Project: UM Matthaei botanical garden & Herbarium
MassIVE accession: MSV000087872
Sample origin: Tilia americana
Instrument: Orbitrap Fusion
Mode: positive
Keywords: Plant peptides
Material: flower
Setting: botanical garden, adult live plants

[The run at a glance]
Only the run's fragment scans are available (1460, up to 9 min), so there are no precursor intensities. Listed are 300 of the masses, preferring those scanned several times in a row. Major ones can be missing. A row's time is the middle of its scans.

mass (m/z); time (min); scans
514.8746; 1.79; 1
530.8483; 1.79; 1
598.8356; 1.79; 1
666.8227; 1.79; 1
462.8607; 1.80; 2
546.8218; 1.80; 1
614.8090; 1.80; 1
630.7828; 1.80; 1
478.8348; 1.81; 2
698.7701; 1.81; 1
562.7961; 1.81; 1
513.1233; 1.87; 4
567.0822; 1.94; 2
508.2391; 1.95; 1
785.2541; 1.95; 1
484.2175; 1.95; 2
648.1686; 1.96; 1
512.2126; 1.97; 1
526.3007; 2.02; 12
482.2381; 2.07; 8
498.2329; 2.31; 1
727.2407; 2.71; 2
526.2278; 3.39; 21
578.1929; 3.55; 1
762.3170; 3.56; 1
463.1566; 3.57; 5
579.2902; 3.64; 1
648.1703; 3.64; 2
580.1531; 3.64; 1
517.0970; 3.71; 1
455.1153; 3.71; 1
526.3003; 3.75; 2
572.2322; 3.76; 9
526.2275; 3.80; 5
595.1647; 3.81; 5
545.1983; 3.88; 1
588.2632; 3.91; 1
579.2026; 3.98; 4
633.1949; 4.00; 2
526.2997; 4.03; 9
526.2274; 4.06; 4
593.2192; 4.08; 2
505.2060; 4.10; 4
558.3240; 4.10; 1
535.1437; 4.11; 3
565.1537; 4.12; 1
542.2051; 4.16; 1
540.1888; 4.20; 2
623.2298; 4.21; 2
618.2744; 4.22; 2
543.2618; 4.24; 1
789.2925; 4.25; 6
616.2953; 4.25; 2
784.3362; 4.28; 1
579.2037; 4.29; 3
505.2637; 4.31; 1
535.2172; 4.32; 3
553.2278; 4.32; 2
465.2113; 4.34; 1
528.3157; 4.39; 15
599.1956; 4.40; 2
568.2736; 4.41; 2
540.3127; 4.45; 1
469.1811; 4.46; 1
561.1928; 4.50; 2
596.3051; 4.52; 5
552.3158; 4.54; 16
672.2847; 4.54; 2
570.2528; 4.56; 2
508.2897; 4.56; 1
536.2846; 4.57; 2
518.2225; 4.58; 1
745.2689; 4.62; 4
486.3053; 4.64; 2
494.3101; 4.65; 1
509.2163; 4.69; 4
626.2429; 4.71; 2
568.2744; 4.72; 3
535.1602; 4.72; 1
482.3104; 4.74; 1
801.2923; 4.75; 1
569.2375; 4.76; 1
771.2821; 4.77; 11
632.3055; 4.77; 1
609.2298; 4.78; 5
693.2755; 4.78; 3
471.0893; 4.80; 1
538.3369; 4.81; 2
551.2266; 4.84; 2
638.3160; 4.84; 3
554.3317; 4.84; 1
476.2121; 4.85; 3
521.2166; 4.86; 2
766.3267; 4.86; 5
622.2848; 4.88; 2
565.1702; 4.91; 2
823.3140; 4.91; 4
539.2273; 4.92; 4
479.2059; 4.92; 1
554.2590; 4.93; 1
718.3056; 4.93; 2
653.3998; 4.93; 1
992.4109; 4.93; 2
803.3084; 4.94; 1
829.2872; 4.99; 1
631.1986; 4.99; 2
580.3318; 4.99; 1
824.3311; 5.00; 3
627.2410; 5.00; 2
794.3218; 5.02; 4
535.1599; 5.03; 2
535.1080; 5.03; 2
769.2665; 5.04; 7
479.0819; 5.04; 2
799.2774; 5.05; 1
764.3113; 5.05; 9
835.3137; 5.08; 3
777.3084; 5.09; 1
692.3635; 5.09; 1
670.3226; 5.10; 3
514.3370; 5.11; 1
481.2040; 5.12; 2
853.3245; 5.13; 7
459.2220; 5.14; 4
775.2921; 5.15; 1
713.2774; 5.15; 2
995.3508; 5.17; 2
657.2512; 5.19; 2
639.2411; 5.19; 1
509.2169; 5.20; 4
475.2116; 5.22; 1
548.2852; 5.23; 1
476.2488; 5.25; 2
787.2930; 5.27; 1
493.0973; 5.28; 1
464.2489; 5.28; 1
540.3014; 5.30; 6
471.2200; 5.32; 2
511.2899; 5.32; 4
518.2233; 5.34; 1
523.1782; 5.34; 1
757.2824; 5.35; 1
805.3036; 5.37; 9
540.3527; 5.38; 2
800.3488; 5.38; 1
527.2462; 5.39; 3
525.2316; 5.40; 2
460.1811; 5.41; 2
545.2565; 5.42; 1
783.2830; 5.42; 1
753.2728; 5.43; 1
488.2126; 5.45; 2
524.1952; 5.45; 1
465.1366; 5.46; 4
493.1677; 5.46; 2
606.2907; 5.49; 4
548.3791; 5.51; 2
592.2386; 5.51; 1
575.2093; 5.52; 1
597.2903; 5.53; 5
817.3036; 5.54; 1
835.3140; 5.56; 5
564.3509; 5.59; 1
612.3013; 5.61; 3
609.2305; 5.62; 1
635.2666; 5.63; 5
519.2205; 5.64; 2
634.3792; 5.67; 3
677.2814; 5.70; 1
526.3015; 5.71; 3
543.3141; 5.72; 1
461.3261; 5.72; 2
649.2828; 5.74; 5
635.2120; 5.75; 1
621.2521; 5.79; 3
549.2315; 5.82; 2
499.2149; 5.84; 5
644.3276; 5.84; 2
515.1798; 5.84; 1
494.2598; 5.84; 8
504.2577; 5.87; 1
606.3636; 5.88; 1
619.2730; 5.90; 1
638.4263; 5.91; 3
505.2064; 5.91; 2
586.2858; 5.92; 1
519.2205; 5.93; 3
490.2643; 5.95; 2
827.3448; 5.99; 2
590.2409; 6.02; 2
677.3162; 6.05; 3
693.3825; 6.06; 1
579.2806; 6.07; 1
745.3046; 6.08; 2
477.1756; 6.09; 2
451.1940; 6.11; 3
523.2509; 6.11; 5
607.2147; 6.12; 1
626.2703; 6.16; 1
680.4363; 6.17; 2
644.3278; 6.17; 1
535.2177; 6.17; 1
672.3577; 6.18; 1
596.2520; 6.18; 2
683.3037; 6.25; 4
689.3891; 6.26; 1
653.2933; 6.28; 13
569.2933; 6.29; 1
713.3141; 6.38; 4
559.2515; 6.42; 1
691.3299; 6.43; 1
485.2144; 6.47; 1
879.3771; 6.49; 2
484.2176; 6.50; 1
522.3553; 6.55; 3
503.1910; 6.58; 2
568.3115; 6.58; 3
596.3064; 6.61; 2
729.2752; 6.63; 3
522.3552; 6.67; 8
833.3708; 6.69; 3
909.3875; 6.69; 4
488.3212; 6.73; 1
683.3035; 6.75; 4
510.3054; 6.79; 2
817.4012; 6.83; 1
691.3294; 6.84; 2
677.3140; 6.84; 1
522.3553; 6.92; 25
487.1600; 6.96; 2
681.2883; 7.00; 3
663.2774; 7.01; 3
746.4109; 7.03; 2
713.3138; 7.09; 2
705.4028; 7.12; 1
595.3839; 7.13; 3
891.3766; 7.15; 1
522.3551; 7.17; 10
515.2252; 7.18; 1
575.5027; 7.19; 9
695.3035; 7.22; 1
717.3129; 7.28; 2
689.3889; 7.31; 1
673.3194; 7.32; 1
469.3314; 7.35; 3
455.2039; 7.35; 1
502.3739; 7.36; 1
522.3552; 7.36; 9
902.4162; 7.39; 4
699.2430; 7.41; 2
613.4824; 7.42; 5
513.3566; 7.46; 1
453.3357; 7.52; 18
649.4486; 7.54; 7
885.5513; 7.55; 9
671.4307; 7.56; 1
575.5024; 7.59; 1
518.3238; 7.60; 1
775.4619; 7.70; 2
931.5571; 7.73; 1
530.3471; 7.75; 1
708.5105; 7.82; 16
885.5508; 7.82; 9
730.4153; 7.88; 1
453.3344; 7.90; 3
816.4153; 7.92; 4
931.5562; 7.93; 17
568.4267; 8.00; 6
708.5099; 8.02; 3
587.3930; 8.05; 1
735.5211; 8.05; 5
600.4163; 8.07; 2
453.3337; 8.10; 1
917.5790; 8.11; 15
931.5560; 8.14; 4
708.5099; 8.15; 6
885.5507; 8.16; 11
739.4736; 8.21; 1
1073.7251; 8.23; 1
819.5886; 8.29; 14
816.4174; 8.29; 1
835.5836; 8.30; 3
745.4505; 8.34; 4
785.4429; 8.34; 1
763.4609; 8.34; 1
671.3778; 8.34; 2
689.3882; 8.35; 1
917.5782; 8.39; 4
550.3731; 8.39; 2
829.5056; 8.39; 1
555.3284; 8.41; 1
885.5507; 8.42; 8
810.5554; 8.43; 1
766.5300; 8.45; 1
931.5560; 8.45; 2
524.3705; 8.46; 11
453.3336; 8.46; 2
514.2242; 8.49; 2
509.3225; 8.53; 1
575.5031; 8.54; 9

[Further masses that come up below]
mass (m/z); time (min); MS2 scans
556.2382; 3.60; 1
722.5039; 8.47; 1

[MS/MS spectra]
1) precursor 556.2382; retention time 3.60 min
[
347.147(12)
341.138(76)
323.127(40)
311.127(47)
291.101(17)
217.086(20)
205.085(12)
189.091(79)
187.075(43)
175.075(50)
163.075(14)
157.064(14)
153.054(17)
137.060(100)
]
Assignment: C26H34O12, [M+NH4]+, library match (level 2). SMILES COc1cc(C(O)C2COC(c3ccc(OC4OC(CO)C(O)C(O)C4O)c(OC)c3)C2CO)ccc1O A positional isomer or stereoisomer could give the same spectrum. Compound class: Lignans, neolignans and related compounds > Lignan glycosides.
Peaks:
- 137.060 C8H9O2+
- 153.054 C8H9O3+
- 157.064 C11H9O+
- 163.075 C10H11O2+
- 175.075 C11H11O2+
- 187.075 C12H11O2+
- 189.091 C12H13O2+
- 205.085 C12H13O3+
- 217.086 C13H13O3+
- 291.101 C19H15O3+

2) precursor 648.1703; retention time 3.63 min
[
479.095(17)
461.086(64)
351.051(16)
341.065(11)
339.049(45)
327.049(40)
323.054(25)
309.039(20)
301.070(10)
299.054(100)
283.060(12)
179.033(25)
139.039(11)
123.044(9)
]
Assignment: Tentatively O=c1ccc2c3c(c(O)cc2o1)C(c1c(O)cc(O)c2c1OC(c1ccc(O)c(O)c1)C(O)C2)C(O)C(c1ccc(O)c(O)c1)O3 or a related isomer (C33H26O13, [M+NH4]+).
Peaks:
- 123.044 C7H7O2+
- 139.039 C7H7O3+
- 179.033 C9H7O4+
- 283.060 C16H11O5+
- 299.054 C16H11O6+
- 301.070 C16H13O6+
- 309.039 C17H9O6+
- 323.054 C18H11O6+
- 327.049 C17H11O7+
- 339.049 C18H11O7+
- 341.065 C18H13O7+
- 351.051 C19H11O7+
- 461.086 C25H17O9+

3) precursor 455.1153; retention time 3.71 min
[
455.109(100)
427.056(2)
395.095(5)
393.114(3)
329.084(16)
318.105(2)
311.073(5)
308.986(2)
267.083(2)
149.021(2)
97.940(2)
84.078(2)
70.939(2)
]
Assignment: Tentative: Licoagroside B (C18H24O12, [M+Na]+), Cc1occc(=O)c1OC1OC(COC(=O)CC(C)(O)CC(=O)O)C(O)C(O)C1O, or a close isomer. (Lipids and lipid-like molecules > Saccharolipids).
Peaks:
- 149.021 C6H6NaO3+
- 267.083 C11H16NaO6+
- 311.073 C12H16NaO8+
- 329.084 C12H18NaO9+
- 393.114 C17H22NaO9+ (CH2O3 lost)
- 395.095 C16H20NaO10+ (C2H4O2 lost)

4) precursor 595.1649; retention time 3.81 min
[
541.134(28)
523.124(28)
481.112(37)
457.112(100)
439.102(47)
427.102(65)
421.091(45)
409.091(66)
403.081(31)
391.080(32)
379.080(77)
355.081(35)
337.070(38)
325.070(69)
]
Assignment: [M+H]+, C27H30O15, OC1C(c2c(O)c(C3OC(CO)C(O)C(O)C3O)c3oc(-c4ccc(O)cc4)cc(=O)c3c2O)OC(CO)C(O)C1O, Vicenin 2 [level 2]. Class: Flavonoids.
Peaks:
- 325.070 C18H13O6+
- 337.070 C19H13O6+
- 355.081 C19H15O7+
- 427.102 C22H19O9+
- 457.112 C23H21O10+
- 481.112 C25H21O10+
- 523.124 C27H23O11+
- 541.134 C27H25O12+ (3 H2O lost)

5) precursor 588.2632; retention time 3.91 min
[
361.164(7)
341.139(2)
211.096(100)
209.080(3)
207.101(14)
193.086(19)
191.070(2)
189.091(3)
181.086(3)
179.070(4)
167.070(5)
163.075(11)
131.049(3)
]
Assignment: Tentatively COc1cc(C(O)C(CO)Oc2c(OC)cc(CCCO)cc2OC)ccc1OC1OC(CO)C(O)C(O)C1O or a related isomer (C27H38O13, [M+NH4]+). Class: Lignan glycosides.
Peaks:
- 163.075 C10H11O2+
- 167.070 C9H11O3+
- 193.086 C11H13O3+
- 207.101 C12H15O3+
- 211.096 C11H15O4+
- 361.164 C20H25O6+

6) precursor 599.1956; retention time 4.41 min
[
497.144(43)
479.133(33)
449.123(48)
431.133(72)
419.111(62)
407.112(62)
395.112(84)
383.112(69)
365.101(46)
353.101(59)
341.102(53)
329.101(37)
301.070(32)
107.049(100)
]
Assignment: Likely Phloretin + C-Hex, C-Hex, O=C(CCc1ccc(O)cc1)c1c(O)c(C2OC(CO)C(O)C(O)C2O)c(O)c(C2OC(CO)C(O)C(O)C2O)c1O (C27H34O15, [M+H]+). Class: Linear 1,3-diarylpropanoids.
Chance of each structure for C27H34O15 [M+H]+:
- Phloretin + C-Hex, C-Hex, O=C(CCc1ccc(O)cc1)c1c(O)c(C2OC(CO)C(O)C(O)C2O)c(O)c(C2OC(CO)C(O)C(O)C2O)c1O: 75%
- O=C(CCc1cc(C2OC(CO)C(O)C(O)C2O)c(O)c(C2OC(CO)C(O)C(O)C2O)c1)c1c(O)cc(O)cc1O: 4%
- other: 21%
Peaks:
- 107.049 C7H7O+ hydroxybenzyl
- 301.070 C16H13O6+
- 329.101 C18H17O6+
- 341.102 C19H17O6+
- 419.111 C24H19O7+
- 431.133 C22H23O9+
- 449.123 C25H21O8+
- 479.133 C26H23O9+
- 497.144 C26H25O10+

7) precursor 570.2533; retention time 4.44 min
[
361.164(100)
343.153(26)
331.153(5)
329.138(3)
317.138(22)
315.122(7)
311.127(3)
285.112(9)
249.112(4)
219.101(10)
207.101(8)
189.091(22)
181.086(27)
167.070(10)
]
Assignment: Tentatively COc1cc(C2Oc3c(OC)cc(CCCO)cc3C2COC2OC(CO)C(O)C(O)C2O)cc(OC)c1O or a related isomer (C27H36O12, [M+NH4]+). Class: 2-arylbenzofuran flavonoids.
Peaks:
- 167.070 C9H11O3+
- 181.086 C10H13O3+
- 189.091 C12H13O2+
- 207.101 C12H15O3+
- 219.101 C13H15O3+
- 249.112 C14H17O4+
- 285.112 C17H17O4+
- 315.122 C18H19O5+
- 317.138 C18H21O5+
- 331.153 C19H23O5+
- 343.153 C20H23O5+
- 361.164 C20H25O6+

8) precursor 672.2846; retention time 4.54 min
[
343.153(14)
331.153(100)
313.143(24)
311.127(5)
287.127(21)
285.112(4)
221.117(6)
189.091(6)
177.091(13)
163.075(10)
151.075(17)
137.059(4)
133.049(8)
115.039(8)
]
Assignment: Tentatively COc1cc(C2Oc3c(OC)cc(CCCO)cc3C2COC2OC(COC3OCC(O)(CO)C3O)C(O)C(O)C2O)ccc1O or a related isomer (C31H42O15, [M+NH4]+). Class: 2-arylbenzofuran flavonoids.
Chance of each structure for C31H42O15 [M+NH4]+:
- COc1cc(C2Oc3c(OC)cc(CCCO)cc3C2COC2OC(COC3OCC(O)(CO)C3O)C(O)C(O)C2O)ccc1O: 14%
- COc1cc(C2Oc3c(OC)cc(CCCO)cc3C2CO)ccc1OC1OC(COC2OCC(O)(CO)C2O)C(O)C(O)C1O: 4%
- other: 82%
Peaks:
- 115.039 C5H7O3+
- 133.049 C5H9O4+
- 151.075 C9H11O2+
- 163.075 C10H11O2+
- 177.091 C11H13O2+
- 189.091 C12H13O2+
- 221.117 C13H17O3+
- 287.127 C17H19O4+
- 311.127 C19H19O4+
- 313.143 C19H21O4+
- 331.153 C19H23O5+
- 343.153 C20H23O5+

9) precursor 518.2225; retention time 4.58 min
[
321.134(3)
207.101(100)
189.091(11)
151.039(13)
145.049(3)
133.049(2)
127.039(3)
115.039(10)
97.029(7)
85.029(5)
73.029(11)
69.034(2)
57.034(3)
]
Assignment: Tentatively CC(C)=CCc1cc(C(=O)O)ccc1OC1OC(COC2OCC(O)(CO)C2O)C(O)C(O)C1O or a related isomer (C23H32O12, [M+NH4]+).
Chance of each structure for C23H32O12 [M+NH4]+:
- CC(C)=CCc1cc(C(=O)O)ccc1OC1OC(COC2OCC(O)(CO)C2O)C(O)C(O)C1O: 18%
- other: 82%
Peaks:
- 73.029 C3H5O2+
- 85.029 C4H5O2+
- 97.029 C5H5O2+
- 115.039 C5H7O3+
- 151.039 C8H7O3+
- 189.091 C12H13O2+
- 207.101 C12H15O3+

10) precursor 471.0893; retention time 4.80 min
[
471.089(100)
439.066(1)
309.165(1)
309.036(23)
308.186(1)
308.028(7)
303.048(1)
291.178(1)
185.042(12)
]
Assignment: [M+Na]+ of C21H20O11; probably Kaempferol-3-O-glucoside, O=c1c(OC2OC(CO)C(O)C(O)C2O)c(-c2ccc(O)cc2)oc2cc(O)cc(O)c12 or a near isomer. Class: Flavonoids.
Peaks:
- 185.042 C6H10NaO5+
- 308.028 C15H9NaO6+•
- 309.036 C15H10NaO6+
- 471.089 precursor

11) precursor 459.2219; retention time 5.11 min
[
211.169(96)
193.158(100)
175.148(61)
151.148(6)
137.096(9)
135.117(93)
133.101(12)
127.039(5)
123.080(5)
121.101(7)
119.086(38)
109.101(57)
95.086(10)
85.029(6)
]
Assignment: Tentatively CC1=CC(=O)CC(C)(C)C1CCC(C)OC1OC(COC(=O)CC(=O)O)C(O)C(O)C1O or a related isomer (C22H34O10, [M+H]+). Class: Fatty Acyls.
Peaks:
- 85.029 C4H5O2+
- 95.086 C7H11+
- 109.101 C8H13+
- 119.086 C9H11+
- 121.101 C9H13+
- 123.080 C8H11O+
- 127.039 C6H7O3+
- 133.101 C10H13+
- 135.117 C10H15+
- 137.096 C9H13O+
- 151.148 C11H19+
- 175.148 C13H19+
- 193.158 C13H21O+
- 211.169 C13H23O2+

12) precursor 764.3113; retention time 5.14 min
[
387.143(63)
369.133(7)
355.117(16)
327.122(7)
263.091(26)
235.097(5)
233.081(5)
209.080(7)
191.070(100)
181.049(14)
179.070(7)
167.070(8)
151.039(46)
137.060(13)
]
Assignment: Tentatively COc1cc(C2OC(c3cc(OC)c(OC(CO)C(O)c4ccc(OC5OC(CO)C(O)C(O)C5O)c(OC)c4)c(OC)c3)C3COCC23)ccc1O or a related isomer (C37H46O16, [M+NH4]+). Class: Lignan glycosides.
Peaks:
- 137.060 C8H9O2+
- 151.039 C8H7O3+
- 167.070 C9H11O3+
- 179.070 C10H11O3+
- 181.049 C9H9O4+
- 191.070 C11H11O3+
- 209.080 C11H13O4+
- 233.081 C13H13O4+
- 235.097 C13H15O4+
- 263.091 C14H15O5+
- 327.122 C19H19O5+
- 355.117 C20H19O6+
- 369.133 C21H21O6+
- 387.143 C21H23O7+

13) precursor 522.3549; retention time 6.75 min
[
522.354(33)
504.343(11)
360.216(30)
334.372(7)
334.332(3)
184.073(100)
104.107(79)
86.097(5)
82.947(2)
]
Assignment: Fragments are those of a lysophosphatidylcholine. Mass fits LPC 18:1, C26H52NO7P, as [M+H]+.
Peaks:
- 86.097 C5H12N+
- 104.107 C5H14NO+
- 184.073 C5H15NO4P+
- 360.216 C14H35NO7P+
- 504.343 C26H51NO6P+ (H2O lost)
- 522.354 precursor

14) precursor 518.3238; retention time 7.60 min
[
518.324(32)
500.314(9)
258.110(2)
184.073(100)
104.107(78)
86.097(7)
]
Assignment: LPC 18:3, C26H48NO7P, [M+H]+; lysophosphatidylcholine by its class-specific fragments.
Peaks:
- 86.097 C5H12N+
- 104.107 C5H14NO+
- 184.073 C5H15NO4P+
- 500.314 C26H47NO6P+ (H2O lost)
- 518.324 precursor

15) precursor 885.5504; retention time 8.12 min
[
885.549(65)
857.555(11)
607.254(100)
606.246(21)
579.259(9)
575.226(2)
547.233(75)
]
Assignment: Tentatively Pheophytin-b, C=Cc1c(C)c2cc3nc(c4c5[nH]c(cc6nc(cc1[nH]2)C(C=O)=C6CC)c(C)c5C(=O)C4C(=O)OC)C(CCC(=O)OCC=C(C)CCCC(C)CCCC(C)CCCC(C)C)C3C or a related isomer (C55H72N4O6, [M+H]+). Class: Tetrapyrroles and derivatives.
Peaks:
- 547.233 C33H31N4O4+
- 579.259 C34H35N4O5+
- 606.246 C35H34N4O6+•
- 607.254 C35H35N4O6+
- 857.555 C54H73N4O5+ (CO lost)
- 885.549 precursor

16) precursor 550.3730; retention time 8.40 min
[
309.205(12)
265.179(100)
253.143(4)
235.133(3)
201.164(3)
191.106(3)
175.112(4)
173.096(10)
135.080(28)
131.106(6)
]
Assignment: Tentatively CCCCOCCOCC(O)COc1ccc(C(C)(C)c2ccc(OCC(O)COCCCC)cc2)cc1 (C31H48O7, [M+NH4]+). Class: Benzene and substituted derivatives.
Chance of each structure for C31H48O7 [M+NH4]+:
- CCCCOCCOCC(O)COc1ccc(C(C)(C)c2ccc(OCC(O)COCCCC)cc2)cc1: 65%
- CC(C)COCCOCC(O)COc1ccc(C(C)(C)c2ccc(OCC(O)COCC(C)C)cc2)cc1 (in silico): 3%
- other: 32%
Peaks:
- 131.106 C7H15O2+
- 135.080 C9H11O+
- 173.096 C12H13O+
- 265.179 C16H25O3+
- 309.205 C18H29O4+

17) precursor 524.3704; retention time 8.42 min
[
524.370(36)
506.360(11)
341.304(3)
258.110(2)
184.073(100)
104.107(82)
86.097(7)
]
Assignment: Fragments are those of a lysophosphatidylcholine. Mass fits LPC 18:0, C26H54NO7P, as [M+H]+.
Peaks:
- 86.097 C5H12N+
- 104.107 C5H14NO+
- 184.073 C5H15NO4P+
- 506.360 C26H53NO6P+ (H2O lost)
- 524.370 precursor

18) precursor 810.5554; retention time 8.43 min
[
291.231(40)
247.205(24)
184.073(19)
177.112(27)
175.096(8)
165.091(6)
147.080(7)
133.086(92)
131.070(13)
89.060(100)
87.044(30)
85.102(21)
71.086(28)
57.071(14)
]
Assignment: Tentatively CCCCCCCCCc1ccc(OCCOCCOCCOCCOCCOCCOCCOCCOCCOCCOCCOCCOCCO)cc1 or a related isomer (C41H76O14, [M+NH4]+).
Chance of each structure for C41H76O14 [M+NH4]+:
- CCCCCCCCCc1ccc(OCCOCCOCCOCCOCCOCCOCCOCCOCCOCCOCCOCCOCCO)cc1: 23%
- CCCCCCC(C)(C)c1ccc(OCCOCCOCCOCCOCCOCCOCCOCCOCCOCCOCCOCCOCCO)cc1: 5%
- CCC(C)CCC(CC)c1ccc(OCCOCCOCCOCCOCCOCCOCCOCCOCCOCCOCCOCCOCCO)cc1: 5%
- CCCCCC(C)(CC)c1ccc(OCCOCCOCCOCCOCCOCCOCCOCCOCCOCCOCCOCCOCCO)cc1: 3%
- other: 64%
Peaks:
- 57.071 C4H9+
- 71.086 C5H11+
- 85.102 C6H13+
- 87.044 C4H7O2+
- 89.060 C4H9O2+
- 131.070 C6H11O3+
- 133.086 C6H13O3+
- 147.080 C10H11O+
- 165.091 C10H13O2+
- 175.096 C8H15O4+
- 177.112 C8H17O4+
- 247.205 C17H27O+
- 291.231 C19H31O2+

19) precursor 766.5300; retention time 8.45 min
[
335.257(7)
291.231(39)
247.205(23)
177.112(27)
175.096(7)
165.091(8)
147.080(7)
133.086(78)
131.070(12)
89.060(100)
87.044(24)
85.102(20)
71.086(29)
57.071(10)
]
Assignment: Tentatively CCCCCCCCCc1ccc(OCCOCCOCCOCCOCCOCCOCCOCCOCCOCCOCCOCCO)cc1 or a related isomer (C39H72O13, [M+NH4]+).
Chance of each structure for C39H72O13 [M+NH4]+:
- CCCCCCCCCc1ccc(OCCOCCOCCOCCOCCOCCOCCOCCOCCOCCOCCOCCO)cc1: 33%
- CCCCCCC(C)(C)c1ccc(OCCOCCOCCOCCOCCOCCOCCOCCOCCOCCOCCOCCO)cc1: 4%
- other: 63%
Peaks:
- 57.071 C4H9+
- 71.086 C5H11+
- 85.102 C6H13+
- 87.044 C4H7O2+
- 89.060 C4H9O2+
- 131.070 C6H11O3+
- 133.086 C6H13O3+
- 147.080 C10H11O+
- 165.091 C10H13O2+
- 175.096 C8H15O4+
- 177.112 C8H17O4+
- 247.205 C17H27O+
- 291.231 C19H31O2+
- 335.257 C21H35O3+

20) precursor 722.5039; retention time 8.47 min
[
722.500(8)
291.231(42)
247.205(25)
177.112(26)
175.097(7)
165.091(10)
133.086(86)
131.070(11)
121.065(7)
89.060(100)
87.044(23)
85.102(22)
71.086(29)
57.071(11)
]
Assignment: Tentatively CCCCCCCCCc1ccc(OCCOCCOCCOCCOCCOCCOCCOCCOCCOCCOCCO)cc1 or a related isomer (C37H68O12, [M+NH4]+). Class: Phenol ethers.
Chance of each structure for C37H68O12 [M+NH4]+:
- CCCCCCCCCc1ccc(OCCOCCOCCOCCOCCOCCOCCOCCOCCOCCOCCO)cc1: 37%
- CCCCCCC(C)(C)c1ccc(OCCOCCOCCOCCOCCOCCOCCOCCOCCOCCOCCO)cc1: 11%
- CCC(C)CCC(CC)c1ccc(OCCOCCOCCOCCOCCOCCOCCOCCOCCOCCOCCO)cc1: 6%
- other: 46%
Peaks:
- 57.071 C4H9+
- 71.086 C5H11+
- 85.102 C6H13+
- 87.044 C4H7O2+
- 89.060 C4H9O2+
- 121.065 C8H9O+
- 131.070 C6H11O3+
- 133.086 C6H13O3+
- 165.091 C10H13O2+
- 175.097 C8H15O4+
- 177.112 C8H17O4+
- 247.205 C17H27O+
- 291.231 C19H31O2+
- 722.500 precursor

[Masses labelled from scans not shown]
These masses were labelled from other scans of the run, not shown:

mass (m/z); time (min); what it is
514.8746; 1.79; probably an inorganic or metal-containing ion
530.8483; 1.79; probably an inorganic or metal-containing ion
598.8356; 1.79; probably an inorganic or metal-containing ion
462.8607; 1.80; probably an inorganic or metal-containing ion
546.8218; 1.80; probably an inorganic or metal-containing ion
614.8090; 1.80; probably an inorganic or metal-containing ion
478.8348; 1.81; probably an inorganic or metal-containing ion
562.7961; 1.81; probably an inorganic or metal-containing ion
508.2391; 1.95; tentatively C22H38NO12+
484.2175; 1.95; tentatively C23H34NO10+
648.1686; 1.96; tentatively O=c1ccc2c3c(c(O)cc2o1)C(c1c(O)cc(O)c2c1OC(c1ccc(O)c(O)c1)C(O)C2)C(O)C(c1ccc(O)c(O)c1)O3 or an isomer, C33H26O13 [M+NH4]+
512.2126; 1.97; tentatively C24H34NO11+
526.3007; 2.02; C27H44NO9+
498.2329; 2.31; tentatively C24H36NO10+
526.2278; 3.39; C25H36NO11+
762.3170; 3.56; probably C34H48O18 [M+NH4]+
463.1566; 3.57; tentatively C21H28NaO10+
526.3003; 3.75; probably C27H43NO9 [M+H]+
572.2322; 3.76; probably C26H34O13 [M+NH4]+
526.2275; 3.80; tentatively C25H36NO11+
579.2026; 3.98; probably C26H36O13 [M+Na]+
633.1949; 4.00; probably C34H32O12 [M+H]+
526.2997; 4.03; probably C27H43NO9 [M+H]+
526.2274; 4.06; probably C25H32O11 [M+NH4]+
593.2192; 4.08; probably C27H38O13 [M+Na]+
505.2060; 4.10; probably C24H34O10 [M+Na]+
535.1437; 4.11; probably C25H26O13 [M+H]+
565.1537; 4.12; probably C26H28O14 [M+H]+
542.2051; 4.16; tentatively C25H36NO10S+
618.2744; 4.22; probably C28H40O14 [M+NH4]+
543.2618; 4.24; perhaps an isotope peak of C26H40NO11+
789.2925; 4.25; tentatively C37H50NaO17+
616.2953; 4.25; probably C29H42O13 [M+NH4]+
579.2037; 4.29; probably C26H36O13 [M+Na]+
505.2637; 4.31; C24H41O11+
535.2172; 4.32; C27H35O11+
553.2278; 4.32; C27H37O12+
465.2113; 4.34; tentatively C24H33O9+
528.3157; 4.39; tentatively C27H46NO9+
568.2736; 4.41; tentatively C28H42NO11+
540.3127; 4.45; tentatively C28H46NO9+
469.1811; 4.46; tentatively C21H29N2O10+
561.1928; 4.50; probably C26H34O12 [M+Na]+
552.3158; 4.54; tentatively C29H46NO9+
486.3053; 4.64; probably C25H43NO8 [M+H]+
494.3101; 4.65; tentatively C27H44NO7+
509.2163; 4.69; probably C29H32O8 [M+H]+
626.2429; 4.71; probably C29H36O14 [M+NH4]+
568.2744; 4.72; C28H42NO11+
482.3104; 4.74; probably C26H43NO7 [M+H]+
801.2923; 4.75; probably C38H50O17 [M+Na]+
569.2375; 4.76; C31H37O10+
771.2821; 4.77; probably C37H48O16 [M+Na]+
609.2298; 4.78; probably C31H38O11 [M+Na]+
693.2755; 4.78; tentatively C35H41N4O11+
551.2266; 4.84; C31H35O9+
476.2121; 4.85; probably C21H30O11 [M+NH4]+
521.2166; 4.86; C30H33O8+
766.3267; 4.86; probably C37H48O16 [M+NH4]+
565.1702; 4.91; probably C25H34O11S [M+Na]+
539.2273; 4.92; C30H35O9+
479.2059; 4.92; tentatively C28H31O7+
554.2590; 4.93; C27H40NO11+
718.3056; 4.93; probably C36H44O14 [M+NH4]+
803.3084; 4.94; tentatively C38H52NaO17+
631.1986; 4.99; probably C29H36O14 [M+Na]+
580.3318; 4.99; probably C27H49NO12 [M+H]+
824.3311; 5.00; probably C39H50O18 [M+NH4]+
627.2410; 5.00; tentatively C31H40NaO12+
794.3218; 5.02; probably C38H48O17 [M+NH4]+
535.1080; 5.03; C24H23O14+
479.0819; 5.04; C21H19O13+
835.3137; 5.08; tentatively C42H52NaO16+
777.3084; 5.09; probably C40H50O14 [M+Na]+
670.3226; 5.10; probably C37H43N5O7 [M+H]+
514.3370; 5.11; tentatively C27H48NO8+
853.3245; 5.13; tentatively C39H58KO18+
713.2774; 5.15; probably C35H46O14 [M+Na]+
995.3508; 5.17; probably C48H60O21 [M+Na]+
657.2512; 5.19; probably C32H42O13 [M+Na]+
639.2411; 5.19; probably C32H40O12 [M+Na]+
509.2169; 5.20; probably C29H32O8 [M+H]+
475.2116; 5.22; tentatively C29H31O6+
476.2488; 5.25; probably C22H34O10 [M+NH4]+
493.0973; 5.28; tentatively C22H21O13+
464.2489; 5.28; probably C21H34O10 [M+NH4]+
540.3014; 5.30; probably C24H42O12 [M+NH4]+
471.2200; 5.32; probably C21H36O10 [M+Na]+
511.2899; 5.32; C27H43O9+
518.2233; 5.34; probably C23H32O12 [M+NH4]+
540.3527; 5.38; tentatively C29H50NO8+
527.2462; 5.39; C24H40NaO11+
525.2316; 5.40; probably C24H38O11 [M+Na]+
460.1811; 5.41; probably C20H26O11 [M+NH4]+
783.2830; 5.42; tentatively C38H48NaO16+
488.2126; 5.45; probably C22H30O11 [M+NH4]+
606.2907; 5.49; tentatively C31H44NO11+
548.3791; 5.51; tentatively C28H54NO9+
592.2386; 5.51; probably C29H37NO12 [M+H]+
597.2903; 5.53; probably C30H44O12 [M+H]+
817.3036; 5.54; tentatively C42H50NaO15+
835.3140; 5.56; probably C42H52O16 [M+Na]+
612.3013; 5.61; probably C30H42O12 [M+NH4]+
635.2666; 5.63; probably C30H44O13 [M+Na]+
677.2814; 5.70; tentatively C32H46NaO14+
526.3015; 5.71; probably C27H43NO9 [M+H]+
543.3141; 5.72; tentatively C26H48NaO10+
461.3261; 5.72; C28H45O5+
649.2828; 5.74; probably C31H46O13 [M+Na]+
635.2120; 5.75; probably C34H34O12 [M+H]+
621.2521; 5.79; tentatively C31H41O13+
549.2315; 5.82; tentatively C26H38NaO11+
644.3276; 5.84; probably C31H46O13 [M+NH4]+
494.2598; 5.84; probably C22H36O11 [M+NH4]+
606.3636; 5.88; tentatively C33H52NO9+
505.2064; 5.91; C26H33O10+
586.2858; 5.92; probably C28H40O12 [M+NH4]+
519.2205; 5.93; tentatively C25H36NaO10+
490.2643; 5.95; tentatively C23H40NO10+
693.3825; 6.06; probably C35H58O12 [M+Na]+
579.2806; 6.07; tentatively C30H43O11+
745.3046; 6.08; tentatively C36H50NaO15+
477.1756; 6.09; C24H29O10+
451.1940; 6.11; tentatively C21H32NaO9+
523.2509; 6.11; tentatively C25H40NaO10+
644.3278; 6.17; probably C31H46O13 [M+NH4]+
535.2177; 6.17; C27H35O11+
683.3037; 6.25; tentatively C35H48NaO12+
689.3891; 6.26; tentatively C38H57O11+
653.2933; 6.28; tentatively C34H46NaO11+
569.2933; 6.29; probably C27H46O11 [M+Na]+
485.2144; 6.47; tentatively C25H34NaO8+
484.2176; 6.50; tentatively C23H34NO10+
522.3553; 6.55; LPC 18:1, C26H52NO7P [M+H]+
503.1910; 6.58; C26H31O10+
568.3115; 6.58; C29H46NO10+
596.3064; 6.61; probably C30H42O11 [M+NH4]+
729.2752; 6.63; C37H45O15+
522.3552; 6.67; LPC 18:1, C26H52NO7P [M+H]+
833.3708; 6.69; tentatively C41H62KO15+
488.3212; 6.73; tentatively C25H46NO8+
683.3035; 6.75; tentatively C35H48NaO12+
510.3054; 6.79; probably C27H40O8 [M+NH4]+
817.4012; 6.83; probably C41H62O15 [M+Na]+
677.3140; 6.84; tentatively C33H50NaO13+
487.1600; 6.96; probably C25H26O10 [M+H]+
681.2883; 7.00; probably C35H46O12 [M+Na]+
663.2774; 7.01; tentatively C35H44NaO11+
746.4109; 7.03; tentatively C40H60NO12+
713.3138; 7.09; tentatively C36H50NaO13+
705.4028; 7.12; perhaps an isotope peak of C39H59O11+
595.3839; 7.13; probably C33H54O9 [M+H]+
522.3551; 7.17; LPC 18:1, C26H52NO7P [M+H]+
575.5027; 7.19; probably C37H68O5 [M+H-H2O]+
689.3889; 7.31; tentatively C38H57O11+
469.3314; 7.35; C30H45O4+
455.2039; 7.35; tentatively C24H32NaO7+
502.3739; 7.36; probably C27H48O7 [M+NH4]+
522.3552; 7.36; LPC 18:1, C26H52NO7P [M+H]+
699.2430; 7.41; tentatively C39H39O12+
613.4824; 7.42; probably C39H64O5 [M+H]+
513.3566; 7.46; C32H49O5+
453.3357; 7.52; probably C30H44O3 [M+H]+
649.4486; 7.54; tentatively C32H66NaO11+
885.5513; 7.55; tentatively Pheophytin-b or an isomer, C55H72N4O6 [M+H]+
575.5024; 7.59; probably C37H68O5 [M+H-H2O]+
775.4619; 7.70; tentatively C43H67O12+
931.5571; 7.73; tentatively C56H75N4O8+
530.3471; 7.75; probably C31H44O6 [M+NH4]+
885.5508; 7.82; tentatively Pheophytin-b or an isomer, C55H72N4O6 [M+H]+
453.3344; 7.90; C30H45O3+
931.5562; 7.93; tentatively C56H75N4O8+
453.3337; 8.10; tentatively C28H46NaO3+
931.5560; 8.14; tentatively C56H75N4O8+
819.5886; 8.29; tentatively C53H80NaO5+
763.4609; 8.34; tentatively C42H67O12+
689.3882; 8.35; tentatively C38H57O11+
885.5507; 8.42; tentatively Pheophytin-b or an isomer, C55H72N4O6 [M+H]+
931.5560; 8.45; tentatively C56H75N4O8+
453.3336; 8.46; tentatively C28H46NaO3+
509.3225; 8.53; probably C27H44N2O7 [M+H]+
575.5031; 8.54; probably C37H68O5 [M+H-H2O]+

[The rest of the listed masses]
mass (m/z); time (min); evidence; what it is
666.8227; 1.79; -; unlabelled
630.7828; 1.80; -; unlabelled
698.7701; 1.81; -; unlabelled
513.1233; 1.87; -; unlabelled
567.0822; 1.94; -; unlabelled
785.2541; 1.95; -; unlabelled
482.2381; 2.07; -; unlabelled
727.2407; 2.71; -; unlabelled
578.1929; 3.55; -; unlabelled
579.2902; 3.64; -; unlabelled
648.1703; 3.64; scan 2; tentatively O=c1ccc2c3c(c(O)cc2o1)C(c1c(O)cc(O)c2c1OC(c1ccc(O)c(O)c1)C(O)C2)C(O)C(c1ccc(O)c(O)c1)O3 or an isomer, C33H26O13 [M+NH4]+
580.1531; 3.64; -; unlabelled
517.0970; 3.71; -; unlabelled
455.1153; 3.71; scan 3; tentatively Licoagroside B or an isomer, C18H24O12 [M+Na]+
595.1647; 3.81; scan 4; putatively Vicenin 2, C27H30O15 [M+H]+
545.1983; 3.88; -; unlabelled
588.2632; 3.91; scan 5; tentatively COc1cc(C(O)C(CO)Oc2c(OC)cc(CCCO)cc2OC)ccc1OC1OC(CO)C(O)C(O)C1O or an isomer, C27H38O13 [M+NH4]+
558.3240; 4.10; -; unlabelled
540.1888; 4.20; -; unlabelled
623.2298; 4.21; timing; probably [M+Na]+ of the molecule that gives 618.2744 (C28H40O14)
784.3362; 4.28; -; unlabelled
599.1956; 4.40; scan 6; likely Phloretin + C-Hex, C-Hex, C27H34O15 [M+H]+
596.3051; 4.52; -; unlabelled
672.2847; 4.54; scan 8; tentatively COc1cc(C2Oc3c(OC)cc(CCCO)cc3C2COC2OC(COC3OCC(O)(CO)C3O)C(O)C(O)C2O)ccc1O or an isomer, C31H42O15 [M+NH4]+
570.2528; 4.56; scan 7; tentatively COc1cc(C2Oc3c(OC)cc(CCCO)cc3C2COC2OC(CO)C(O)C(O)C2O)cc(OC)c1O or an isomer, C27H36O12 [M+NH4]+
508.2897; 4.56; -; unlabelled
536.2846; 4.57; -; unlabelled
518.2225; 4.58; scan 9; tentatively CC(C)=CCc1cc(C(=O)O)ccc1OC1OC(COC2OCC(O)(CO)C2O)C(O)C(O)C1O or an isomer, C23H32O12 [M+NH4]+
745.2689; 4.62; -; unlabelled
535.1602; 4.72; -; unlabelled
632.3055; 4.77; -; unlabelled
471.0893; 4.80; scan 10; likely Kaempferol-3-O-glucoside or an isomer, C21H20O11 [M+Na]+
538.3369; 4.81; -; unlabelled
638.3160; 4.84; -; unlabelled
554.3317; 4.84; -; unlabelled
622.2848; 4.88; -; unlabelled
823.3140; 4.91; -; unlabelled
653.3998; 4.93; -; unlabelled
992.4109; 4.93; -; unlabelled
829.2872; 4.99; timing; probably [M+Na]+ of the molecule that gives 824.3311 (C39H50O18)
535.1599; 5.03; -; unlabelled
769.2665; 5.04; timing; probably [M+Na]+ of the molecule that gives 764.3113 (C37H46O16)
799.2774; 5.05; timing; probably [M+Na]+ of the molecule that gives 794.3218 (C38H48O17)
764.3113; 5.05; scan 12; tentatively COc1cc(C2OC(c3cc(OC)c(OC(CO)C(O)c4ccc(OC5OC(CO)C(O)C(O)C5O)c(OC)c4)c(OC)c3)C3COCC23)ccc1O or an isomer, C37H46O16 [M+NH4]+
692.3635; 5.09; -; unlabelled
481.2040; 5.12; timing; probably [M+Na]+ of the molecule that gives 459.2220 (C22H34O10)
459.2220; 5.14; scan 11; tentatively CC1=CC(=O)CC(C)(C)C1CCC(C)OC1OC(COC(=O)CC(=O)O)C(O)C(O)C1O or an isomer, C22H34O10 [M+H]+
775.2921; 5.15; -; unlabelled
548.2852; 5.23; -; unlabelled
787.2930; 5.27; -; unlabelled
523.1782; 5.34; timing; probably [M+Na]+ of the molecule that gives 518.2233 (C23H32O12)
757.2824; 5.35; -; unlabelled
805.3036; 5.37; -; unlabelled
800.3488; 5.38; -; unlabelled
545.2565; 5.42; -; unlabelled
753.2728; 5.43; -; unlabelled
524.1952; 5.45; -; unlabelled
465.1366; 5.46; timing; probably [M+Na]+ of the molecule that gives 460.1811 (C20H26O11)
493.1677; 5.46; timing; probably [M+Na]+ of the molecule that gives 488.2126 (C22H30O11)
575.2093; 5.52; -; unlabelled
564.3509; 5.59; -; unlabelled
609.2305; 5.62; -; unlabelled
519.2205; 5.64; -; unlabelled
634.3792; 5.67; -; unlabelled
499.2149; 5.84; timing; probably [M+Na]+ of the molecule that gives 494.2598 (C22H36O11)
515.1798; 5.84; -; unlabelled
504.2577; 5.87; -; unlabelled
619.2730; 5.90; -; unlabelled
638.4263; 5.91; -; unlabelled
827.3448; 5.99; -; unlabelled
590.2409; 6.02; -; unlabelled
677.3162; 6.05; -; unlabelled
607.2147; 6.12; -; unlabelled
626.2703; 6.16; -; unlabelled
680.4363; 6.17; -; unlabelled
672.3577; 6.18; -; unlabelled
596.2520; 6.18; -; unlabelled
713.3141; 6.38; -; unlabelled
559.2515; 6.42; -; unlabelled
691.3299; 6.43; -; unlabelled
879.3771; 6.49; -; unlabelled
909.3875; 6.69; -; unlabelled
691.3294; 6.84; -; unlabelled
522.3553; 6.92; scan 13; LPC 18:1, C26H52NO7P [M+H]+
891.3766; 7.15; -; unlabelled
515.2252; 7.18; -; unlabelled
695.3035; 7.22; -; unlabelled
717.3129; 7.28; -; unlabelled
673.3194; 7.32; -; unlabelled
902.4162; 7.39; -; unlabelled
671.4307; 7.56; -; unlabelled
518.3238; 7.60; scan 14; LPC 18:3, C26H48NO7P [M+H]+
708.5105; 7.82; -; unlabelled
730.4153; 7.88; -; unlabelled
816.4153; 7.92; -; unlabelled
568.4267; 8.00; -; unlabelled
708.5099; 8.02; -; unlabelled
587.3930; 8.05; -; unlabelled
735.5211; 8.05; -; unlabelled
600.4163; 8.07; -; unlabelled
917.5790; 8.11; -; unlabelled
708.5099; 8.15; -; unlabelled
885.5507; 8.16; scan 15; tentatively Pheophytin-b or an isomer, C55H72N4O6 [M+H]+
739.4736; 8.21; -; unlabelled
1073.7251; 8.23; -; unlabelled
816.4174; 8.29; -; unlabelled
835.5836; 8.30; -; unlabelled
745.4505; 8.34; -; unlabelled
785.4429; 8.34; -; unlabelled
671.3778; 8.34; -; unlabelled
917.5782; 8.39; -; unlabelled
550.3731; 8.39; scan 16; tentatively CCCCOCCOCC(O)COc1ccc(C(C)(C)c2ccc(OCC(O)COCCCC)cc2)cc1, C31H48O7 [M+NH4]+, usually a lab contaminant
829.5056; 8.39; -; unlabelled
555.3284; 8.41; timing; probably [M+Na]+ of the molecule that gives 550.3731 (C31H48O7), usually a lab contaminant
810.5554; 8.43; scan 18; tentatively CCCCCCCCCc1ccc(OCCOCCOCCOCCOCCOCCOCCOCCOCCOCCOCCOCCOCCO)cc1 or an isomer, C41H76O14 [M+NH4]+, usually a lab contaminant
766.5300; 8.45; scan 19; tentatively CCCCCCCCCc1ccc(OCCOCCOCCOCCOCCOCCOCCOCCOCCOCCOCCOCCO)cc1 or an isomer, C39H72O13 [M+NH4]+, usually a lab contaminant
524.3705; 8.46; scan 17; LPC 18:0, C26H54NO7P [M+H]+
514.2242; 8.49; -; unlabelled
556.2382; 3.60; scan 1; putatively COc1cc(C(O)C2COC(c3ccc(OC4OC(CO)C(O)C(O)C4O)c(OC)c3)C2CO)ccc1O or an isomer, C26H34O12 [M+NH4]+
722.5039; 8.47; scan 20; tentatively CCCCCCCCCc1ccc(OCCOCCOCCOCCOCCOCCOCCOCCOCCOCCOCCO)cc1 or an isomer, C37H68O12 [M+NH4]+, usually a lab contaminant

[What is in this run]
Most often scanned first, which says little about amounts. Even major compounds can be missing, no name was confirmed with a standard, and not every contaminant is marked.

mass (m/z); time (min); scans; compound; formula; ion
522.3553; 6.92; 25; LPC 18:1; C26H52NO7P; [M+H]+
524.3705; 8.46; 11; LPC 18:0; C26H54NO7P; [M+H]+
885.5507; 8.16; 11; tentatively Pheophytin-b or an isomer; C55H72N4O6; [M+H]+
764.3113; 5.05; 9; tentatively COc1cc(C2OC(c3cc(OC)c(OC(CO)C(O)c4ccc(OC5OC(CO)C(O)C(O)C5O)c(OC)c4)c(OC)c3)C3COCC23)ccc1O or an isomer; C37H46O16; [M+NH4]+
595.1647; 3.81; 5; putatively Vicenin 2; C27H30O15; [M+H]+
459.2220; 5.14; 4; tentatively CC1=CC(=O)CC(C)(C)C1CCC(C)OC1OC(COC(=O)CC(=O)O)C(O)C(O)C1O or an isomer; C22H34O10; [M+H]+
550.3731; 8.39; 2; tentatively CCCCOCCOCC(O)COc1ccc(C(C)(C)c2ccc(OCC(O)COCCCC)cc2)cc1, usually a lab contaminant; C31H48O7; [M+NH4]+
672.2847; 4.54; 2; tentatively COc1cc(C2Oc3c(OC)cc(CCCO)cc3C2COC2OC(COC3OCC(O)(CO)C3O)C(O)C(O)C2O)ccc1O or an isomer; C31H42O15; [M+NH4]+
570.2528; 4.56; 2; tentatively COc1cc(C2Oc3c(OC)cc(CCCO)cc3C2COC2OC(CO)C(O)C(O)C2O)cc(OC)c1O or an isomer; C27H36O12; [M+NH4]+
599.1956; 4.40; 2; likely Phloretin + C-Hex, C-Hex; C27H34O15; [M+H]+
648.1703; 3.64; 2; tentatively O=c1ccc2c3c(c(O)cc2o1)C(c1c(O)cc(O)c2c1OC(c1ccc(O)c(O)c1)C(O)C2)C(O)C(c1ccc(O)c(O)c1)O3 or an isomer; C33H26O13; [M+NH4]+
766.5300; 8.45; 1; tentatively CCCCCCCCCc1ccc(OCCOCCOCCOCCOCCOCCOCCOCCOCCOCCOCCOCCO)cc1 or an isomer, usually a lab contaminant; C39H72O13; [M+NH4]+
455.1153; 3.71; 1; tentatively Licoagroside B or an isomer; C18H24O12; [M+Na]+
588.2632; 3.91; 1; tentatively COc1cc(C(O)C(CO)Oc2c(OC)cc(CCCO)cc2OC)ccc1OC1OC(CO)C(O)C(O)C1O or an isomer; C27H38O13; [M+NH4]+
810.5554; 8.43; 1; tentatively CCCCCCCCCc1ccc(OCCOCCOCCOCCOCCOCCOCCOCCOCCOCCOCCOCCOCCO)cc1 or an isomer, usually a lab contaminant; C41H76O14; [M+NH4]+
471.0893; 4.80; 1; likely Kaempferol-3-O-glucoside or an isomer; C21H20O11; [M+Na]+
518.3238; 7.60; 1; LPC 18:3; C26H48NO7P; [M+H]+
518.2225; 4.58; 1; tentatively CC(C)=CCc1cc(C(=O)O)ccc1OC1OC(COC2OCC(O)(CO)C2O)C(O)C(O)C1O or an isomer; C23H32O12; [M+NH4]+
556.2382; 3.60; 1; putatively COc1cc(C(O)C2COC(c3ccc(OC4OC(CO)C(O)C(O)C4O)c(OC)c3)C2CO)ccc1O or an isomer; C26H34O12; [M+NH4]+
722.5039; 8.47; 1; tentatively CCCCCCCCCc1ccc(OCCOCCOCCOCCOCCOCCOCCOCCOCCOCCOCCO)cc1 or an isomer, usually a lab contaminant; C37H68O12; [M+NH4]+